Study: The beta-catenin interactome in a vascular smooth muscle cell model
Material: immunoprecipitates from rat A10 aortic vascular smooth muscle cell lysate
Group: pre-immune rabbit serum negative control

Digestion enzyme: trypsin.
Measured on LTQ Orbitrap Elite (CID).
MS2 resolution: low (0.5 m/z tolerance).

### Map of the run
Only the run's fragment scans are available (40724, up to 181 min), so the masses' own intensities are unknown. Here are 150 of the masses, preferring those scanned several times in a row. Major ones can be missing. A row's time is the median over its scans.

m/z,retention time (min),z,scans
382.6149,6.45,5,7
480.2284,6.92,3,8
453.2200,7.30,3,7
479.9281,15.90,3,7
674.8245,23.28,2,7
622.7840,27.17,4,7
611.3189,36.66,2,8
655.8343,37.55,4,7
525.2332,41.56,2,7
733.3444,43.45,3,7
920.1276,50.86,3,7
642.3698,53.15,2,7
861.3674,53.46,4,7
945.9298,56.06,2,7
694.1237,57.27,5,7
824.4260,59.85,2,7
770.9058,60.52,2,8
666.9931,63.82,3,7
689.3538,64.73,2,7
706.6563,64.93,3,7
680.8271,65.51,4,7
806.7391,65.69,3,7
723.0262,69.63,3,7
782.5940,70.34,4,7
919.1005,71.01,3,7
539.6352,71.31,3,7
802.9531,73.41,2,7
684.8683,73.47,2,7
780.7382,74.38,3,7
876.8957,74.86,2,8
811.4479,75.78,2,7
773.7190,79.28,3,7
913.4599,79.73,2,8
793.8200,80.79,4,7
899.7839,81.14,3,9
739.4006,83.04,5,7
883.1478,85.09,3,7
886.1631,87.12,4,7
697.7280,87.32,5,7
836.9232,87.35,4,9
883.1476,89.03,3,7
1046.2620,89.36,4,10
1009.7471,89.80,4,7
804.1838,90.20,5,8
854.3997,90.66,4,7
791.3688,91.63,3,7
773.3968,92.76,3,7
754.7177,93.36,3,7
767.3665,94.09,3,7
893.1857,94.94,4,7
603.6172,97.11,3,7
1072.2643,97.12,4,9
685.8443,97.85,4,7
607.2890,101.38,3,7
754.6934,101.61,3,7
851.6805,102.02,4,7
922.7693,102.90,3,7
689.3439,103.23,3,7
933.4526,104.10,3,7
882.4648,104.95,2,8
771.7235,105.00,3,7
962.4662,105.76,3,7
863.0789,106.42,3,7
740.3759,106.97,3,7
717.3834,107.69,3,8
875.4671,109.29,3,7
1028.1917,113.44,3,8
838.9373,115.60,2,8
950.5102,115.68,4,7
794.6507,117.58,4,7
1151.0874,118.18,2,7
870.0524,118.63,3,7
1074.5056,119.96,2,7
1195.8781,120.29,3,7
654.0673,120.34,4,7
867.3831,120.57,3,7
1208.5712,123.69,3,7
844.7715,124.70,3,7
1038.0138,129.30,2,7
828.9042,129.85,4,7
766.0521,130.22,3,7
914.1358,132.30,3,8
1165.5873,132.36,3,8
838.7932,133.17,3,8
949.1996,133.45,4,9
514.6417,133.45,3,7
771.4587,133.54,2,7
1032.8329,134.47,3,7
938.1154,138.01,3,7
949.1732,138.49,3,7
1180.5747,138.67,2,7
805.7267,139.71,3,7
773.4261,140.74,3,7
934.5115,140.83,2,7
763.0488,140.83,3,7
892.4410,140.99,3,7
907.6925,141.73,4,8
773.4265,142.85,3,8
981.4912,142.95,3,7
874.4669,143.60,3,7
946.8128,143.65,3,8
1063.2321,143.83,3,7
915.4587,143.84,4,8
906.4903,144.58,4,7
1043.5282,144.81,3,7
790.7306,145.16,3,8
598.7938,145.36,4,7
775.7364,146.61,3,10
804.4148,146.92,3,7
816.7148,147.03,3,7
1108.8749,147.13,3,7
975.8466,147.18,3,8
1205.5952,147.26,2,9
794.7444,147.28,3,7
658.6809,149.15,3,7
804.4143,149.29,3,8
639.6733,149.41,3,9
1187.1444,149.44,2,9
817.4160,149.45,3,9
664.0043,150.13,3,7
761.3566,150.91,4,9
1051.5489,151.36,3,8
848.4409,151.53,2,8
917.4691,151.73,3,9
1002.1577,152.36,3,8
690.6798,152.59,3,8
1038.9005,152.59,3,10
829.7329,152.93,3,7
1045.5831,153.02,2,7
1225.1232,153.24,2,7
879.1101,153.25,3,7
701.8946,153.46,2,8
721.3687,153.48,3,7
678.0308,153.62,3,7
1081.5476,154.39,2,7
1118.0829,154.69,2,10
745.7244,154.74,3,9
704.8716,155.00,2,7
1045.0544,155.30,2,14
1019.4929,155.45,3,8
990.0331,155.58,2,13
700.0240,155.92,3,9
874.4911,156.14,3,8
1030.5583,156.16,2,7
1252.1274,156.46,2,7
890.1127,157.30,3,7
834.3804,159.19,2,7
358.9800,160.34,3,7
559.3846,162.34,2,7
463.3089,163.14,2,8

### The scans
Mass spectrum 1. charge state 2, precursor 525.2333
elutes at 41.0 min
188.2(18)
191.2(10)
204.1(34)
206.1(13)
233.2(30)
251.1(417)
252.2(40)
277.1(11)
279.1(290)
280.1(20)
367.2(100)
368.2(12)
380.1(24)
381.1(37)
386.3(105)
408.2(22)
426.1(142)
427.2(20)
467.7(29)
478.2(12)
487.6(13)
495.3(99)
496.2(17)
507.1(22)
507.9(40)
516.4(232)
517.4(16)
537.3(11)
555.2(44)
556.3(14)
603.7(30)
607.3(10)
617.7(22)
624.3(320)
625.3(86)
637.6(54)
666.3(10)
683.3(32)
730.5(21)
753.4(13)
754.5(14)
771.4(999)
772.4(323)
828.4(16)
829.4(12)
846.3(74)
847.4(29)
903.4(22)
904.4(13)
Matches:
1) DYFEQYGK (confidence 0.99)
Fragment ions:
204.1 y(2)+ +GK
367.2 y(3)+ +Y
495.3 y(4)+ +Q
624.3 y(5)+ +E
771.4 y(6)+ +F
386.3 y(6)++
467.7 y(7)++ +Y
279.1 b(2)+ +DY
426.1 b(3)+ +F
555.2 b(4)+ +E
683.3 b(5)+ +Q
846.3 b(6)+ +Y
903.4 b(7)+ +G
408.2 b(3)-H2O+
251.1 a(2)+
516.4 precursor-H2O++
368.2 y(3)+ iso1
427.2 b(3)+ iso1
496.2 y(4)+ iso1
556.3 b(4)+ iso1
625.3 y(5)+ iso1
772.4 y(6)+ iso1
847.4 b(6)+ iso1
904.4 b(7)+ iso1

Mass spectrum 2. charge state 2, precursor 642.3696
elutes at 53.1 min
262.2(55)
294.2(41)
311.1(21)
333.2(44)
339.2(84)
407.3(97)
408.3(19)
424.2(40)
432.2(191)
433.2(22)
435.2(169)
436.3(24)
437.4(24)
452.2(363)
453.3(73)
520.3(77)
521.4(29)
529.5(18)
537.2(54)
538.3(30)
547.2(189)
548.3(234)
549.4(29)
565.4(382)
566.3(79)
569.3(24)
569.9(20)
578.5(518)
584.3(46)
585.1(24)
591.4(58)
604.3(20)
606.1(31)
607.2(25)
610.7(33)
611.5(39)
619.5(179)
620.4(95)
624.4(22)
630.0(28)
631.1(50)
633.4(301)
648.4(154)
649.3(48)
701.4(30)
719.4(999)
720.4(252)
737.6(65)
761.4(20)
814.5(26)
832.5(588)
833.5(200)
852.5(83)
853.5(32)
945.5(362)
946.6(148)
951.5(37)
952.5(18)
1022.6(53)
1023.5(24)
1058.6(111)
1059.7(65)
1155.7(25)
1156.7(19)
Matches:
1) (cam)-APILIATDVASR (confidence 0.85)
Fragment ions:
262.2 y(2)+ +SR
333.2 y(3)+ +A
432.2 y(4)+ +V
547.2 y(5)+ +D
648.4 y(6)+ +T
719.4 y(7)+ +A
832.5 y(8)+ +I
945.5 y(9)+ +L
1058.6 y(10)+ +I
1155.7 y(11)+ +P
578.5 y(11)++
339.2 b(3)+ +(cam)-API
452.2 b(4)+ +L
565.4 b(5)+ +I
737.6 b(7)+ +AT
852.5 b(8)+ +D
951.5 b(9)+ +V
1022.6 b(10)+ +A
701.4 y(7)-H2O+
814.5 y(8)-H2O+
435.2 b(4)-NH3+
548.3 b(5)-NH3+
424.2 a(4)+
633.4 precursor-H2O++
433.2 y(4)+ iso1
436.3 b(4)-NH3+ iso1
453.3 b(4)+ iso1
549.4 b(5)-NH3+ iso1
566.3 b(5)+ iso1
649.3 y(6)+ iso1
720.4 y(7)+ iso1
833.5 y(8)+ iso1
853.5 b(8)+ iso1
946.6 y(9)+ iso1
952.5 b(9)+ iso1
1023.5 b(10)+ iso1
1059.7 y(10)+ iso1
1156.7 y(11)+ iso1

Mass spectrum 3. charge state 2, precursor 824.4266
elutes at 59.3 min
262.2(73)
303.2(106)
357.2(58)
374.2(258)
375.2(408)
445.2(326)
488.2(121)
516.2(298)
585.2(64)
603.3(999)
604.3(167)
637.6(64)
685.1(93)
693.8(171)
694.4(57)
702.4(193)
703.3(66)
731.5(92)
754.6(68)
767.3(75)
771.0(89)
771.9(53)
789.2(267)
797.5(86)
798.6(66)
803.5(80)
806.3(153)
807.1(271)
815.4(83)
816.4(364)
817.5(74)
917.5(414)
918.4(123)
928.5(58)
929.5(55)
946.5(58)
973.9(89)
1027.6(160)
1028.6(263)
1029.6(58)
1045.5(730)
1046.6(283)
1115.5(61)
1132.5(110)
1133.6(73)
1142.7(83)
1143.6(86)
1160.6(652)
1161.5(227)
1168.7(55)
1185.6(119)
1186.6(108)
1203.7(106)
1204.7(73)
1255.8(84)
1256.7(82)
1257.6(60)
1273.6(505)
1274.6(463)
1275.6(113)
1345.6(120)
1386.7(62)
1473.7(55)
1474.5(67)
Matches:
1) NFILDQTNVSAAAQR (confidence 0.99)
Fragment ions:
303.2 y(2)+ +QR
374.2 y(3)+ +A
445.2 y(4)+ +A
516.2 y(5)+ +A
702.4 y(7)+ +VS
816.4 y(8)+ +N
917.5 y(9)+ +T
1045.5 y(10)+ +Q
1160.6 y(11)+ +D
1273.6 y(12)+ +L
637.6 y(12)++
1386.7 y(13)+ +I
693.8 y(13)++
767.3 y(14)++ +F
262.2 b(2)+ +NF
375.2 b(3)+ +I
488.2 b(4)+ +L
731.5 b(6)+ +DQ
946.5 b(8)+ +TN
1132.5 b(10)+ +VS
1203.7 b(11)+ +A
1345.6 b(13)+ +AA
1473.7 b(14)+ +Q
928.5 b(8)-H2O+
1115.5 b(10)-NH3+
1185.6 b(11)-H2O+
603.3 y(6)+ or b(5)+
1027.6 b(9)-H2O+ or y(10)-H2O+
1028.6 y(10)-NH3+ or b(9)-NH3+
817.5 y(8)+ iso1
918.4 y(9)+ iso1
1046.6 y(10)+ iso1
1133.6 b(10)+ iso1
1161.5 y(11)+ iso1
1204.7 b(11)+ iso1

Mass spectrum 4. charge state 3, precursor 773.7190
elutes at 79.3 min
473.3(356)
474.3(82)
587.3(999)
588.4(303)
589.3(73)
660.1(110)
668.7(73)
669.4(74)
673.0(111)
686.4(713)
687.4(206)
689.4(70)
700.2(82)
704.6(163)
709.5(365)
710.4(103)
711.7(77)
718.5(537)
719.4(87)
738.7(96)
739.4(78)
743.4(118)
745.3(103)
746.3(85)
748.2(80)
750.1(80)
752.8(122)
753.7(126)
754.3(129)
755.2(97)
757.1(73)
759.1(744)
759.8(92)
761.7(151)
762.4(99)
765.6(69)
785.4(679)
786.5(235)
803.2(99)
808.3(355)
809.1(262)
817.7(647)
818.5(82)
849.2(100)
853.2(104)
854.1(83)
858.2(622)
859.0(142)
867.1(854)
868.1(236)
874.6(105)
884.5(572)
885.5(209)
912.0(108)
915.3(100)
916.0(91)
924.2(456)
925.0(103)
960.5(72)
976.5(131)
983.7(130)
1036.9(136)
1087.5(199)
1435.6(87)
Matches:
1) GHFEAFGTLTDC(cam)VVVVNPQTK (confidence 0.99)
Fragment ions:
473.3 y(4)+
587.3 y(5)+ +N
686.4 y(6)+ +V
785.4 y(7)+ +V
884.5 y(8)+ +V
983.7 y(9)+ +V
689.4 b(6)+
960.5 b(9)+ +GTL
668.7 b(12)++ +TDC(cam)
1435.6 b(13)+ +V
718.5 b(13)++
817.7 b(15)++ +VV
867.1 b(16)++ +V
924.2 b(17)++ +N
1036.9 b(19)++ +PQ
1087.5 b(20)++ +T
669.4 y(6)-NH3+
709.5 b(13)-H2O++
759.1 b(14)-H2O++
858.2 b(16)-H2O++
474.3 y(4)+ iso1
588.4 y(5)+ iso1
687.4 y(6)+ iso1
786.5 y(7)+ iso1
885.5 y(8)+ iso1

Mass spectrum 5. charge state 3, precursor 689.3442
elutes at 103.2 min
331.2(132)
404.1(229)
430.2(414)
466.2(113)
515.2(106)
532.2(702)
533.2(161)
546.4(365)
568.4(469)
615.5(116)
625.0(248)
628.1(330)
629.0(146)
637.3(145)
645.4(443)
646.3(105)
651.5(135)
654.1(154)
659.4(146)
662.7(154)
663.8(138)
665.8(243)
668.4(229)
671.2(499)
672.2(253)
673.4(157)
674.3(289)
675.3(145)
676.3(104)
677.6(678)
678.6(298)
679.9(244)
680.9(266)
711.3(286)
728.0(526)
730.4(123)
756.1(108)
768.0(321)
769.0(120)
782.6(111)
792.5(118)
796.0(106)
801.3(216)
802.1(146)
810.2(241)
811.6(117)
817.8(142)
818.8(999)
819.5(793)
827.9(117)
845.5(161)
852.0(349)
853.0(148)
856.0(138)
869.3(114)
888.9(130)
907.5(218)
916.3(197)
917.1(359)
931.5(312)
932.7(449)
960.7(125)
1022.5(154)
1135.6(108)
Matches:
1) TTQVPQYILDDFIQNDR (confidence 0.99)
Fragment ions:
404.1 y(3)+ +NDR
532.2 y(4)+ +Q
645.4 y(5)+ +I
792.5 y(6)+ +F
907.5 y(7)+ +D
1022.5 y(8)+ +D
1135.6 y(9)+ +L
568.4 y(9)++
625.0 y(10)++ +I
818.8 y(13)++ +PQY
932.7 y(15)++ +QV
331.2 b(3)+ +TTQ
430.2 b(4)+ +V
931.5 b(8)+
466.2 b(8)++
711.3 b(12)++
768.0 b(13)++ +I
888.9 b(15)++ +QN
515.2 y(4)-NH3+
637.3 b(6)-H2O+
801.3 b(7)-NH3+
533.2 y(4)+ iso1
646.3 y(5)+ iso1

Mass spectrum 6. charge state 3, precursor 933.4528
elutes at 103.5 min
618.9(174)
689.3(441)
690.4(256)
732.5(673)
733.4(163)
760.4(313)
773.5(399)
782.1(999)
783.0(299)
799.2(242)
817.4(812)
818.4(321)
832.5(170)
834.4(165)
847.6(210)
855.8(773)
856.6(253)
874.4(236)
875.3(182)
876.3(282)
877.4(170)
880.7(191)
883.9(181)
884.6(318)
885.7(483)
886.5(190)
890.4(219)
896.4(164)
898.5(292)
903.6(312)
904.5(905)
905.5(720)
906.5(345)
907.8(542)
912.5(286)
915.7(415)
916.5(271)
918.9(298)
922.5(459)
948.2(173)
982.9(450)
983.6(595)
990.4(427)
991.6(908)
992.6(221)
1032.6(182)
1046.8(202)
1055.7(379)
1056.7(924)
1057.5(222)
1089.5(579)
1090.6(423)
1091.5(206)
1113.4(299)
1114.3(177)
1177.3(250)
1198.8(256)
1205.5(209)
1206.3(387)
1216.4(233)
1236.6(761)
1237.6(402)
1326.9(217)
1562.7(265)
Matches:
1) SGPFGQIFRPDNFVFGQSGAGNNWAK (confidence 0.99)
Fragment ions:
689.3 y(6)+
760.4 y(7)+ +A
817.4 y(8)+ +G
904.5 y(9)+ +S
1032.6 y(10)+ +Q
1089.5 y(11)+ +G
1236.6 y(12)+ +F
618.9 y(12)++
799.2 y(15)++ +NFV
982.9 y(18)++ +RPD
1056.7 y(19)++ +F
1113.4 y(20)++ +I
1177.3 y(21)++ +Q
1205.5 y(22)++ +G
885.7 y(24)+++ +PF
834.4 b(8)+
990.4 b(9)+ +R
732.5 b(13)++
1562.7 b(14)+ +V
782.1 b(14)++
855.8 b(15)++ +F
883.9 b(16)++ +G
948.2 b(17)++ +Q
991.6 b(18)++ +S
1055.7 b(20)++ +GA
1326.9 b(25)++
690.4 y(6)+ iso1
818.4 y(8)+ iso1
1090.6 y(11)+ iso1
1237.6 y(12)+ iso1

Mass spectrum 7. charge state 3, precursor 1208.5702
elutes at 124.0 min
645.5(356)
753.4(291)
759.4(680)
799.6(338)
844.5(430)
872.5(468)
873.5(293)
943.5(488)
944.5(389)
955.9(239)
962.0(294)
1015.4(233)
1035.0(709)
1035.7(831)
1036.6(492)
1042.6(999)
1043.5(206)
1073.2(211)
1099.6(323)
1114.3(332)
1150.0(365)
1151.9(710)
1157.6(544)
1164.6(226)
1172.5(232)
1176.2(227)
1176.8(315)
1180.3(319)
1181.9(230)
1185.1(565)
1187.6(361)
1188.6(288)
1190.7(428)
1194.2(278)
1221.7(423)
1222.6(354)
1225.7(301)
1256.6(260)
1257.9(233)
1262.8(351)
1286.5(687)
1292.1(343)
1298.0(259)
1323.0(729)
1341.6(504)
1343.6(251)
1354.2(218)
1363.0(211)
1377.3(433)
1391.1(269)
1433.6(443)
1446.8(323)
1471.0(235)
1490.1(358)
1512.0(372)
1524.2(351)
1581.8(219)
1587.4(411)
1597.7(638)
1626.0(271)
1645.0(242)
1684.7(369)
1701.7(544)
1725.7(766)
Matches:
1) (cam)-TPEVTC(cam)VVVDVSQDDPEVQFTWYINNEQVR (confidence 0.70)
Fragment ions:
645.5 y(5)+
759.4 y(6)+ +N
872.5 y(7)+ +I
1035.7 y(8)+ +Y
1221.7 y(9)+ +W
1597.7 y(12)+ +QFT
799.6 y(12)++
962.0 y(15)++ +PEV
1292.1 y(21)++
1341.6 y(22)++ +V
1391.1 y(23)++ +V
1684.7 y(28)++
844.5 b(7)+
943.5 b(8)+ +V
1042.6 b(9)+ +V
1157.6 b(10)+ +D
1256.6 b(11)+ +V
1343.6 b(12)+ +S
1151.9 b(20)++
1433.6 b(24)++
1490.1 b(25)++ +N
1725.7 b(29)++
873.5 y(7)+ iso1
1036.6 y(8)+ iso1
1043.5 b(9)+ iso1
1222.6 y(9)+ iso1

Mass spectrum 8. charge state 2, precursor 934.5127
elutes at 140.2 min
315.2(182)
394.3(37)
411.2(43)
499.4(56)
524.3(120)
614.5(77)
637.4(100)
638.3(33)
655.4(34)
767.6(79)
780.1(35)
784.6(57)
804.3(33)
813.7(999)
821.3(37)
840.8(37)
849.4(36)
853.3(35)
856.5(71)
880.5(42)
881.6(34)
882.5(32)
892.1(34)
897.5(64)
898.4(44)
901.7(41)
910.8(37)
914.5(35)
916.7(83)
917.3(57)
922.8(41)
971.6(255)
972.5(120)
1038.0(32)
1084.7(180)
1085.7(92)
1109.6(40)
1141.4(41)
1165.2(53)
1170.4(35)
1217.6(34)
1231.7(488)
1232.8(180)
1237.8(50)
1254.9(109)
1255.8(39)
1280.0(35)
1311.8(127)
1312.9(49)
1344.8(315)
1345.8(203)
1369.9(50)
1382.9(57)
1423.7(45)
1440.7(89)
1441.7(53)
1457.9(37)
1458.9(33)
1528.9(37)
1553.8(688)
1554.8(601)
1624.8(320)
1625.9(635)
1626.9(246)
Matches:
1) (cam)-NAPAIIFIDELDAIAPK (confidence 0.85)
Fragment ions:
315.2 y(3)+ +APK
499.4 y(5)+ +AI
614.5 y(6)+ +D
856.5 y(8)+ +EL
971.6 y(9)+ +D
1084.7 y(10)+ +I
1231.7 y(11)+ +F
1344.8 y(12)+ +I
1457.9 y(13)+ +I
1528.9 y(14)+ +A
1625.9 y(15)+ +P
813.7 y(15)++
411.2 b(4)+
524.3 b(5)+ +I
637.4 b(6)+ +I
897.5 b(8)+ +FI
1254.9 b(11)+ +DEL
1440.7 b(13)+ +DA
1553.8 b(14)+ +I
1624.8 b(15)+ +A
394.3 b(4)-NH3+
880.5 b(8)-NH3+
1423.7 b(13)-NH3+
638.3 b(6)+ iso1
898.4 b(8)+ iso1
972.5 y(9)+ iso1
1085.7 y(10)+ iso1
1232.8 y(11)+ iso1
1255.8 b(11)+ iso1
1345.8 y(12)+ iso1
1441.7 b(13)+ iso1
1458.9 y(13)+ iso1
1554.8 b(14)+ iso1
1626.9 y(15)+ iso1

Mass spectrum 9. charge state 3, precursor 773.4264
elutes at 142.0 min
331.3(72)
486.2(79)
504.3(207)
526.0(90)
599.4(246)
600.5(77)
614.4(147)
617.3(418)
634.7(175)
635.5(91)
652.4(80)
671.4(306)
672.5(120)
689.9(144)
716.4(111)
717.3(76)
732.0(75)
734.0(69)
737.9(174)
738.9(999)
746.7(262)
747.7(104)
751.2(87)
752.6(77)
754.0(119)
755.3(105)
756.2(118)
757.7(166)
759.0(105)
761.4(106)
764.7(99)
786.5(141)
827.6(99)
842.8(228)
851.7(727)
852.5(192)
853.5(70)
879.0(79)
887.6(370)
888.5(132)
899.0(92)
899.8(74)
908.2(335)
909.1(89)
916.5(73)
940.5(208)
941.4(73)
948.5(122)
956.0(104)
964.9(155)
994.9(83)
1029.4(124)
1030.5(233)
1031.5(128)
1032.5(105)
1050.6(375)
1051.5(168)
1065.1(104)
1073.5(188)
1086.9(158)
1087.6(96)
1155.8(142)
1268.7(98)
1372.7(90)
Matches:
1) TAAFLLPILSQIYTDGPGEALK (confidence 0.99)
Fragment ions:
331.3 y(3)+ +ALK
614.4 y(6)+ +PGE
671.4 y(7)+ +G
786.5 y(8)+ +D
887.6 y(9)+ +T
1050.6 y(10)+ +Y
526.0 y(10)++
689.9 y(13)++ +SQI
746.7 y(14)++ +L
851.7 y(16)++ +PI
908.2 y(17)++ +L
964.9 y(18)++ +L
1073.5 y(20)++ +AF
504.3 b(5)+
617.3 b(6)+ +L
827.6 b(8)+ +PI
940.5 b(9)+ +L
1155.8 b(11)+ +SQ
1268.7 b(12)+ +I
716.4 b(13)++ +Y
994.9 b(19)++
1030.5 b(20)++ +A
1086.9 b(21)++ +L
486.2 b(5)-H2O+
599.4 b(6)-H2O+
600.5 b(6)-H2O+ iso1
672.5 y(7)+ iso1
888.5 y(9)+ iso1
941.4 b(9)+ iso1
1051.5 y(10)+ iso1

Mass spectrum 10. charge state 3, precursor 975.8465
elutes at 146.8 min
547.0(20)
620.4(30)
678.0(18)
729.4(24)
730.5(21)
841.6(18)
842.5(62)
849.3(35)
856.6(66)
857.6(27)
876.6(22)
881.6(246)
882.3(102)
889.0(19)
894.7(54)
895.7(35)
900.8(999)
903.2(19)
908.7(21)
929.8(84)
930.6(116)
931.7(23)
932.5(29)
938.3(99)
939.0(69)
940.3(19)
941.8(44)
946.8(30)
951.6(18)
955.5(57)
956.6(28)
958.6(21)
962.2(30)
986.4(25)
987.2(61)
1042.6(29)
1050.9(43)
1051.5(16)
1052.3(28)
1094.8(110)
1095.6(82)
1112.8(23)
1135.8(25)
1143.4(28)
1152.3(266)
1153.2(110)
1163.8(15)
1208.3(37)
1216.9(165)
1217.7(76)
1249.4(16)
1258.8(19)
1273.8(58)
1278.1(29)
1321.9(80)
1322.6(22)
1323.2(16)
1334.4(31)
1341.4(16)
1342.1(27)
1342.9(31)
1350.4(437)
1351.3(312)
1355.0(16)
Matches:
1) IIGPLEDSELFNQDDFHLLENIILK (confidence 0.99)
Fragment ions:
729.4 y(6)+
842.5 y(7)+ +L
955.5 y(8)+ +L
856.6 y(14)++
929.8 y(15)++ +F
1094.8 y(18)++ +SEL
1152.3 y(19)++ +D
1216.9 y(20)++ +E
1321.9 y(22)++ +PL
881.6 y(22)+++
1350.4 y(23)++ +G
900.8 y(23)+++
938.3 y(24)+++ +I
956.6 y(8)+ iso1

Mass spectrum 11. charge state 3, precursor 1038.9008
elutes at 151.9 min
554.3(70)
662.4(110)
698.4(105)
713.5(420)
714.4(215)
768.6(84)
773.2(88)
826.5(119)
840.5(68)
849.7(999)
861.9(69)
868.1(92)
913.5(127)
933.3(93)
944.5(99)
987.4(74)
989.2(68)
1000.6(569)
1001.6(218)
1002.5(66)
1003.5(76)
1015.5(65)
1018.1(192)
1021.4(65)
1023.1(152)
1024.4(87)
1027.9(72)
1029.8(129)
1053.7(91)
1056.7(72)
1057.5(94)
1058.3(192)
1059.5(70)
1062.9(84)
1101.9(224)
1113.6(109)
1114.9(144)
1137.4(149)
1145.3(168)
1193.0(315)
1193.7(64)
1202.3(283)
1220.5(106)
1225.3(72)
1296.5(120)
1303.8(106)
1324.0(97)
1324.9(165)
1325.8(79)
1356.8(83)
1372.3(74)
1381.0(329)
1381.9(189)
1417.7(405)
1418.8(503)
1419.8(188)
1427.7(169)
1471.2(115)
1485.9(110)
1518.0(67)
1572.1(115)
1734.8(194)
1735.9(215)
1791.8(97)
Matches:
1) LVAAPLFELYDNAPGYGPIISSLPQLLSR (confidence 0.90)
Fragment ions:
713.5 y(6)+
826.5 y(7)+ +L
913.5 y(8)+ +S
1000.6 y(9)+ +S
1113.6 y(10)+ +I
662.4 y(12)++ +PI
849.7 y(16)++
1202.3 y(22)++
1417.7 b(13)+
1734.8 b(16)+ +PGY
868.1 b(16)++
1791.8 b(17)+ +G
1058.3 b(20)++ +PII
1101.9 b(21)++ +S
1145.3 b(22)++ +S
1427.7 b(27)++
1471.2 b(28)++ +S
840.5 y(16)-H2O++
1193.0 b(23)-H2O++ or y(22)-H2O++
1381.0 y(25)++ or y(13)+
714.4 y(6)+ iso1
1735.9 b(16)+ iso1

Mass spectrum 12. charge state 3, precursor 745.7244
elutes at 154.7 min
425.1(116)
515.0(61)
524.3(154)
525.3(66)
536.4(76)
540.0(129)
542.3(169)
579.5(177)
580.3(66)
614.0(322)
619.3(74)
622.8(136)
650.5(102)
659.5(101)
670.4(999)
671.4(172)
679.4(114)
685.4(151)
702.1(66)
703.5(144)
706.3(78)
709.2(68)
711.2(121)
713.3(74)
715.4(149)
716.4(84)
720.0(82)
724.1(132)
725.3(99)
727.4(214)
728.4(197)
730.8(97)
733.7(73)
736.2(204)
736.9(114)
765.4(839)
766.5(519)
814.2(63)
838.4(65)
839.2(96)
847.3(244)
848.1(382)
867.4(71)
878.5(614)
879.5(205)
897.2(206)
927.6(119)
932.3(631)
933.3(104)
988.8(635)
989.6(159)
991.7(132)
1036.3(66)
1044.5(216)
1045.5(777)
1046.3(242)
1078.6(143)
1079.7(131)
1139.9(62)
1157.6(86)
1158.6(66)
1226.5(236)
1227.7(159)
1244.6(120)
Matches:
1) ELEAVC(cam)QDVLSLLDNYLIK (confidence 0.99)
Fragment ions:
536.4 y(4)+
650.5 y(5)+ +N
765.4 y(6)+ +D
878.5 y(7)+ +L
991.7 y(8)+ +L
1078.6 y(9)+ +S
540.0 y(9)++
703.5 y(12)++ +DVL
847.3 y(14)++ +C(cam)Q
897.2 y(15)++ +V
542.3 b(5)+
1044.5 b(9)+
1157.6 b(10)+ +L
579.5 b(10)++
1244.6 b(11)+ +S
622.8 b(11)++
679.4 b(12)++ +L
736.2 b(13)++ +L
988.8 b(17)++
1045.5 b(18)++ +I
838.4 y(14)-H2O++
425.1 b(4)-H2O+
524.3 b(5)-H2O+
614.0 b(11)-H2O++
670.4 b(12)-H2O++
932.3 b(16)++ or y(16)++
525.3 b(5)-H2O+ iso1
766.5 y(6)+ iso1
879.5 y(7)+ iso1
1158.6 b(10)+ iso1

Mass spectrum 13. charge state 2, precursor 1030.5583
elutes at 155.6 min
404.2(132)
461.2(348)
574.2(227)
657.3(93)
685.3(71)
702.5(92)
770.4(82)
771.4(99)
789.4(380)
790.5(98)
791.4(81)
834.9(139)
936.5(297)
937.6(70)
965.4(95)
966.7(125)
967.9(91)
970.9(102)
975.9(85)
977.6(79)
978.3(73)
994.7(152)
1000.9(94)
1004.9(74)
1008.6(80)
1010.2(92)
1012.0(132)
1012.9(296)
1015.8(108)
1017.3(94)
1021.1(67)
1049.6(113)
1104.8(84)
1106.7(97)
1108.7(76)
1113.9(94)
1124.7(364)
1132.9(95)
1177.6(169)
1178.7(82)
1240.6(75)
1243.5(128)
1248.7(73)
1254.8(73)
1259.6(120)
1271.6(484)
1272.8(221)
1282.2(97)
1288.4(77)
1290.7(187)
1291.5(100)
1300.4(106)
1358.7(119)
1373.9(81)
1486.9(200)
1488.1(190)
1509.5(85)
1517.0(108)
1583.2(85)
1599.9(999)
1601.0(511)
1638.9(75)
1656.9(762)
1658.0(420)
Matches:
1) DVTEVLILQLFSQIGPC(cam)K (confidence 0.99)
Fragment ions:
404.2 y(3)+ +PC(cam)K
461.2 y(4)+ +G
574.2 y(5)+ +I
702.5 y(6)+ +Q
789.4 y(7)+ +S
936.5 y(8)+ +F
1049.6 y(9)+ +L
1177.6 y(10)+ +Q
1290.7 y(11)+ +L
1517.0 y(13)+ +LI
657.3 b(6)+
770.4 b(7)+ +I
1124.7 b(10)+ +LQL
1271.6 b(11)+ +F
1358.7 b(12)+ +S
1486.9 b(13)+ +Q
1599.9 b(14)+ +I
1656.9 b(15)+ +G
685.3 y(6)-NH3+
771.4 y(7)-H2O+
1106.7 b(10)-H2O+
1254.8 b(11)-NH3+
1638.9 b(15)-H2O+
790.5 y(7)+ iso1
937.6 y(8)+ iso1
1178.7 y(10)+ iso1
1272.8 b(11)+ iso1
1291.5 y(11)+ iso1
1488.1 b(13)+ iso1
1601.0 b(14)+ iso1
1658.0 b(15)+ iso1

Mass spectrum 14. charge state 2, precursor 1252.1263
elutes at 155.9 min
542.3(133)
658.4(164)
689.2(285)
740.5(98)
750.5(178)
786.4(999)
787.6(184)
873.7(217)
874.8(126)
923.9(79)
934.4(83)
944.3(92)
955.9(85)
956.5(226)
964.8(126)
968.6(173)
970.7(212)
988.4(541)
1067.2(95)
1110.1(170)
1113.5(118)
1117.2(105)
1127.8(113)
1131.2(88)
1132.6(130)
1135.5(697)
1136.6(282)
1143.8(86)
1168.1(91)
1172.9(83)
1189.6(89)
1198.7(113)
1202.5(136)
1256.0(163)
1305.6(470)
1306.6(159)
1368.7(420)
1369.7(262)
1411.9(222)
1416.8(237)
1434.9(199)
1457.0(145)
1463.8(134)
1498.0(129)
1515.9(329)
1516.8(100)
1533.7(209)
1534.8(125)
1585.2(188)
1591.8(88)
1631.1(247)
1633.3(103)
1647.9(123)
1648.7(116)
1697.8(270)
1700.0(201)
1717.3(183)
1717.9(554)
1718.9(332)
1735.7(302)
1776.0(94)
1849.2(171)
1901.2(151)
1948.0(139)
Matches:
1) TDLLIVLSDVEGLFDSPPGSDDAK (confidence 0.99)
Fragment ions:
689.2 y(7)+
786.4 y(8)+ +P
873.7 y(9)+ +S
988.4 y(10)+ +D
1135.5 y(11)+ +F
1305.6 y(13)+ +GL
1434.9 y(14)+ +E
1533.7 y(15)+ +V
1735.7 y(17)+ +SD
1948.0 y(19)+ +VL
970.7 b(9)+
1198.7 b(11)+ +VE
1368.7 b(13)+ +GL
1515.9 b(14)+ +F
1631.1 b(15)+ +D
1717.9 b(16)+ +S
1416.8 y(14)-H2O+
750.5 b(7)-H2O+
1498.0 b(14)-H2O+
1700.0 b(16)-H2O+
740.5 a(7)+
874.8 y(9)+ iso1
1136.6 y(11)+ iso1
1306.6 y(13)+ iso1
1369.7 b(13)+ iso1
1516.8 b(14)+ iso1
1534.8 y(15)+ iso1
1718.9 b(16)+ iso1

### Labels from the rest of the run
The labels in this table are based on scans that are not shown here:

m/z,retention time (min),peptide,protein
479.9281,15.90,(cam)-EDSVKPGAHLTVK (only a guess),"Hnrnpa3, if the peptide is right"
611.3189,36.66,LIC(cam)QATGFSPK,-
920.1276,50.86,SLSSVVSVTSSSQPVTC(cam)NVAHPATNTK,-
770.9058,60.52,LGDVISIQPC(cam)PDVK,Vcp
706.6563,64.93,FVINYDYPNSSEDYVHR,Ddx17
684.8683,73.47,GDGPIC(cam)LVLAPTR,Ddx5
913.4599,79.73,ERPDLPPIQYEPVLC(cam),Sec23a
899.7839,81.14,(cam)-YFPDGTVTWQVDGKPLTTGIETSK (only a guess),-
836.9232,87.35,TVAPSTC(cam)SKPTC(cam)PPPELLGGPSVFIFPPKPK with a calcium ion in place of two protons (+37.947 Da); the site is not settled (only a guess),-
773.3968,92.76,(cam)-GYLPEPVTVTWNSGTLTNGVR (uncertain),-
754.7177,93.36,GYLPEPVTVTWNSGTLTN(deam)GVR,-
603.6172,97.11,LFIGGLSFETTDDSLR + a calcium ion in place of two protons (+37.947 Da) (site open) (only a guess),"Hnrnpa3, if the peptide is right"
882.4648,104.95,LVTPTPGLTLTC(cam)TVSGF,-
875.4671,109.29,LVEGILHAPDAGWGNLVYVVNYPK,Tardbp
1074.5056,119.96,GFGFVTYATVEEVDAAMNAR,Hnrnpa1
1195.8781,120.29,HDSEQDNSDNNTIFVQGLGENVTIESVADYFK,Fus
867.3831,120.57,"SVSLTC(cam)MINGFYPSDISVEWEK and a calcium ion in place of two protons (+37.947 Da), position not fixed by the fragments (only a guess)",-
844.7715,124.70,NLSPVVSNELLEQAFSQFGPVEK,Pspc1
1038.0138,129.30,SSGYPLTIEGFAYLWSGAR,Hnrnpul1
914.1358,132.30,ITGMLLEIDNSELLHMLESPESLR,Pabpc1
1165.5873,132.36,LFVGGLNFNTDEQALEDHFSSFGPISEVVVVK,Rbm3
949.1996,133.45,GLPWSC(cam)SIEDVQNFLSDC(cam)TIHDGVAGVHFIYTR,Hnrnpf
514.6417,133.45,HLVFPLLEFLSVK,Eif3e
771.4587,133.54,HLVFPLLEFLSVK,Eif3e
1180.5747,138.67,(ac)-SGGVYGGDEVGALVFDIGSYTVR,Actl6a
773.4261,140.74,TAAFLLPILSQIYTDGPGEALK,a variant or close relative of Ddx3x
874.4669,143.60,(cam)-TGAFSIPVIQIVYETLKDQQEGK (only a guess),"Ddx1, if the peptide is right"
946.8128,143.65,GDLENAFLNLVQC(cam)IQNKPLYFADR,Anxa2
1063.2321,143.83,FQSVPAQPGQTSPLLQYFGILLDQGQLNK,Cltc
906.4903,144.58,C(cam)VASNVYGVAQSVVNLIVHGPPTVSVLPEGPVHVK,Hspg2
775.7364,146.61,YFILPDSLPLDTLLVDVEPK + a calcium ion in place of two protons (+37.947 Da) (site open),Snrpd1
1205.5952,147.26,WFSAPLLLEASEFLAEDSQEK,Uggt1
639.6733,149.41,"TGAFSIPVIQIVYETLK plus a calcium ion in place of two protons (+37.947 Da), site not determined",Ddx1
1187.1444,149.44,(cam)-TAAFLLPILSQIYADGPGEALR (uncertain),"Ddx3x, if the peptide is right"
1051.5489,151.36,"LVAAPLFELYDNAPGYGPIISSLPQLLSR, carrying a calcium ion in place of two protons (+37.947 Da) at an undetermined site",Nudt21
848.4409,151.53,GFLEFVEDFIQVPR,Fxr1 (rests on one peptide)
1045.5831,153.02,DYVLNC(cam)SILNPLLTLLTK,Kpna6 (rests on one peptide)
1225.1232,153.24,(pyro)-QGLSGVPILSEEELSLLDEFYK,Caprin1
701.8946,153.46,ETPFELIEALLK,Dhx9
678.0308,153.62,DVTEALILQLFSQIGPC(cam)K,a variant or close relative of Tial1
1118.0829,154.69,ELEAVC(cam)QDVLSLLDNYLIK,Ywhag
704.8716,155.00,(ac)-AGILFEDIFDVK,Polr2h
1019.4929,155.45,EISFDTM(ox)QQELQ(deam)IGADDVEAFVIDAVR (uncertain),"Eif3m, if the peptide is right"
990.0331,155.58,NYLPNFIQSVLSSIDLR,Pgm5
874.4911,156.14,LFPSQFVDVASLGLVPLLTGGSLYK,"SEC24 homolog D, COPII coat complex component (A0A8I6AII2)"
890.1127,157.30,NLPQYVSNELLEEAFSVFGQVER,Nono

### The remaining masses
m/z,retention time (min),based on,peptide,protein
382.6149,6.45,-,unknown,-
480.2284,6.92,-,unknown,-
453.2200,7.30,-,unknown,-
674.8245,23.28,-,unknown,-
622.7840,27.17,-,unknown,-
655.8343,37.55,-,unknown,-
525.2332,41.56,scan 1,DYFEQYGK,Hnrnpa1
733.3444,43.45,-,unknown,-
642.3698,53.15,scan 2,(cam)-APILIATDVASR,Ddx5
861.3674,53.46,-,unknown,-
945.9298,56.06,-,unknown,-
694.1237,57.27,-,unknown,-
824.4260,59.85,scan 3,NFILDQTNVSAAAQR,Hnrnpu
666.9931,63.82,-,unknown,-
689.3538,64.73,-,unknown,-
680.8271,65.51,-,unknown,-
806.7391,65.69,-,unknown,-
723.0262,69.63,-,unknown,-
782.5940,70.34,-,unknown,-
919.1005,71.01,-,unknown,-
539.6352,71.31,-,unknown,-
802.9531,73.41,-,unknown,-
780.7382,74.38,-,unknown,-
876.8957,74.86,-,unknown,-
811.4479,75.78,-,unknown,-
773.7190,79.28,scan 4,GHFEAFGTLTDC(cam)VVVVNPQTK,Hnrnpa0
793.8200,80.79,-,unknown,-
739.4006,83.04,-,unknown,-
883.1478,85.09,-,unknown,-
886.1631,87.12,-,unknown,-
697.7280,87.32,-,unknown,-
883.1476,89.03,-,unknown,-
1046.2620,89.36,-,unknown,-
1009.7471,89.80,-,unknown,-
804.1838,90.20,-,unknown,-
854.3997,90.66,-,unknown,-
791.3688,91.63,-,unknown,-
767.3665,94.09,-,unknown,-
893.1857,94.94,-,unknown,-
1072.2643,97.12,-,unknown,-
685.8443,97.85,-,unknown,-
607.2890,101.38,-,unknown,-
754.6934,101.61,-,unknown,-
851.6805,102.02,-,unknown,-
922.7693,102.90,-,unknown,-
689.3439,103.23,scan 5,TTQVPQYILDDFIQNDR,Dhx9
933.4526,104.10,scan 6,SGPFGQIFRPDNFVFGQSGAGNNWAK,Tubb5 (or a close relative)
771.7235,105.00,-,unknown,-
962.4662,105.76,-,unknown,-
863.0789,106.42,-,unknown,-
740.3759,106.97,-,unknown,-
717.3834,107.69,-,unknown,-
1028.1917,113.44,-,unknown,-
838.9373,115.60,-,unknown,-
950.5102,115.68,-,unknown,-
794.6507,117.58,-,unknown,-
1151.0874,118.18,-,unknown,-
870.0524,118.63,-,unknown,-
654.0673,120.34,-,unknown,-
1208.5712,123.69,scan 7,(cam)-TPEVTC(cam)VVVDVSQDDPEVQFTWYINNEQVR (uncertain),-
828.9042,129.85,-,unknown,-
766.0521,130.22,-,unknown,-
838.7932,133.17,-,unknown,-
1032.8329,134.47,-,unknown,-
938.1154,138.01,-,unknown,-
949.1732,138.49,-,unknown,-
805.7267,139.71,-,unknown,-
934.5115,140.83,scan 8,(cam)-NAPAIIFIDELDAIAPK,Vcp
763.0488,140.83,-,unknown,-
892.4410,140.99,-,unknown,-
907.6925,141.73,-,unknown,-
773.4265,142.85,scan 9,TAAFLLPILSQIYTDGPGEALK,a variant or close relative of Ddx3x
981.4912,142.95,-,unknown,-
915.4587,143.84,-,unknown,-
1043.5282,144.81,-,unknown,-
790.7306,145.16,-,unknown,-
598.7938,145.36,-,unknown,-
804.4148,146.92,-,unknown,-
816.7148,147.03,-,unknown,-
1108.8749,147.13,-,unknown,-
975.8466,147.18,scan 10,IIGPLEDSELFNQDDFHLLENIILK,Uggt1
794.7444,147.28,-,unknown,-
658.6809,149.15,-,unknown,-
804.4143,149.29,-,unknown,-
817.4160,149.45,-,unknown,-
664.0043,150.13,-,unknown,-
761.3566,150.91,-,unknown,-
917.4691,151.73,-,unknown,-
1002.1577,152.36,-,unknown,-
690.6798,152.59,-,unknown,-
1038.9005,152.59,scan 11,LVAAPLFELYDNAPGYGPIISSLPQLLSR,Nudt21
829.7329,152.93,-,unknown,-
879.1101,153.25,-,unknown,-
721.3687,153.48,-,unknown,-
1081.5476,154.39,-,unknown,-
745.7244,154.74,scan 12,ELEAVC(cam)QDVLSLLDNYLIK,Ywhag
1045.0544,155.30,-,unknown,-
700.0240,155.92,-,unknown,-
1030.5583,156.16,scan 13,DVTEVLILQLFSQIGPC(cam)K,Tial1
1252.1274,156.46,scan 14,TDLLIVLSDVEGLFDSPPGSDDAK,Aldh18a1
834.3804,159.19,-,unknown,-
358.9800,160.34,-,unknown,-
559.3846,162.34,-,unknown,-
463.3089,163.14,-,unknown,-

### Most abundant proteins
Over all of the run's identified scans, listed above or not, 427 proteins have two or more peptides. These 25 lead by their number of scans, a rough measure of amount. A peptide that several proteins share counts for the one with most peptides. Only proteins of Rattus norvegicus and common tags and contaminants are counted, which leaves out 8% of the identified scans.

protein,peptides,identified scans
"RNA helicase (Ddx3x, D4ADE8)",44,590
"ATP-dependent RNA helicase DDX1 (Ddx1, Q641Y8)",35,348
"Heterogeneous nuclear ribonucleoproteins A2/B1 (Hnrnpa2b1, A7VJC2)",22,346
"Heterogeneous nuclear ribonucleoprotein A1 (Hnrnpa1, P04256)",27,294
"Vimentin (Vim, P31000)",28,286
"Heterogeneous nuclear ribonucleoprotein A3 (Hnrnpa3, Q6URK4)",20,209
"Heterogeneous nuclear ribonucleoprotein K (Hnrnpk, P61980)",16,194
"Heterogeneous nuclear ribonucleoprotein H (Hnrnph1, Q8VHV7)",15,180
"Myosin-9 (Myh9, Q62812)",44,162
"Protein transport protein SEC23 (Sec23a, F7F6X6)",28,162
"Polyadenylate-binding protein 1 (Pabpc1, Q9EPH8)",34,161
"Probable ATP-dependent RNA helicase DDX5 (Ddx5, A0A8I6G4Y3)",26,155
"Clathrin heavy chain 1 (Cltc, P11442)",44,153
"Fibronectin (Fn1, P04937)",49,152
"Actin, cytoplasmic 2 (Actg1, P63259)",17,151
"Transitional endoplasmic reticulum ATPase (Vcp, P46462)",26,135
"RNA transcription, translation and transport factor protein (Rtraf, Q6QI16)",12,128
"ATP-dependent RNA helicase A (Dhx9, A0A8I6ABZ7)",26,118
"UDP-glucose:glycoprotein glucosyltransferase 1 (Uggt1, Q9JLA3)",30,114
"Protein transport protein SEC23 (Sec23b, A0A8I5ZKS5)",21,113
"Heterogeneous nuclear ribonucleoprotein F (Hnrnpf, Q794E4)",10,102
"Heterogeneous nuclear ribonucleoprotein L (Hnrnpl, F1LQ48)",18,101
"Non-POU domain-containing octamer-binding protein (Nono, Q5FVM4)",16,94
"RNA helicase (Ddx17, A6HSS3)",16,92
"RNA-splicing ligase RtcB homolog (Rtcb, Q6AYT3)",15,91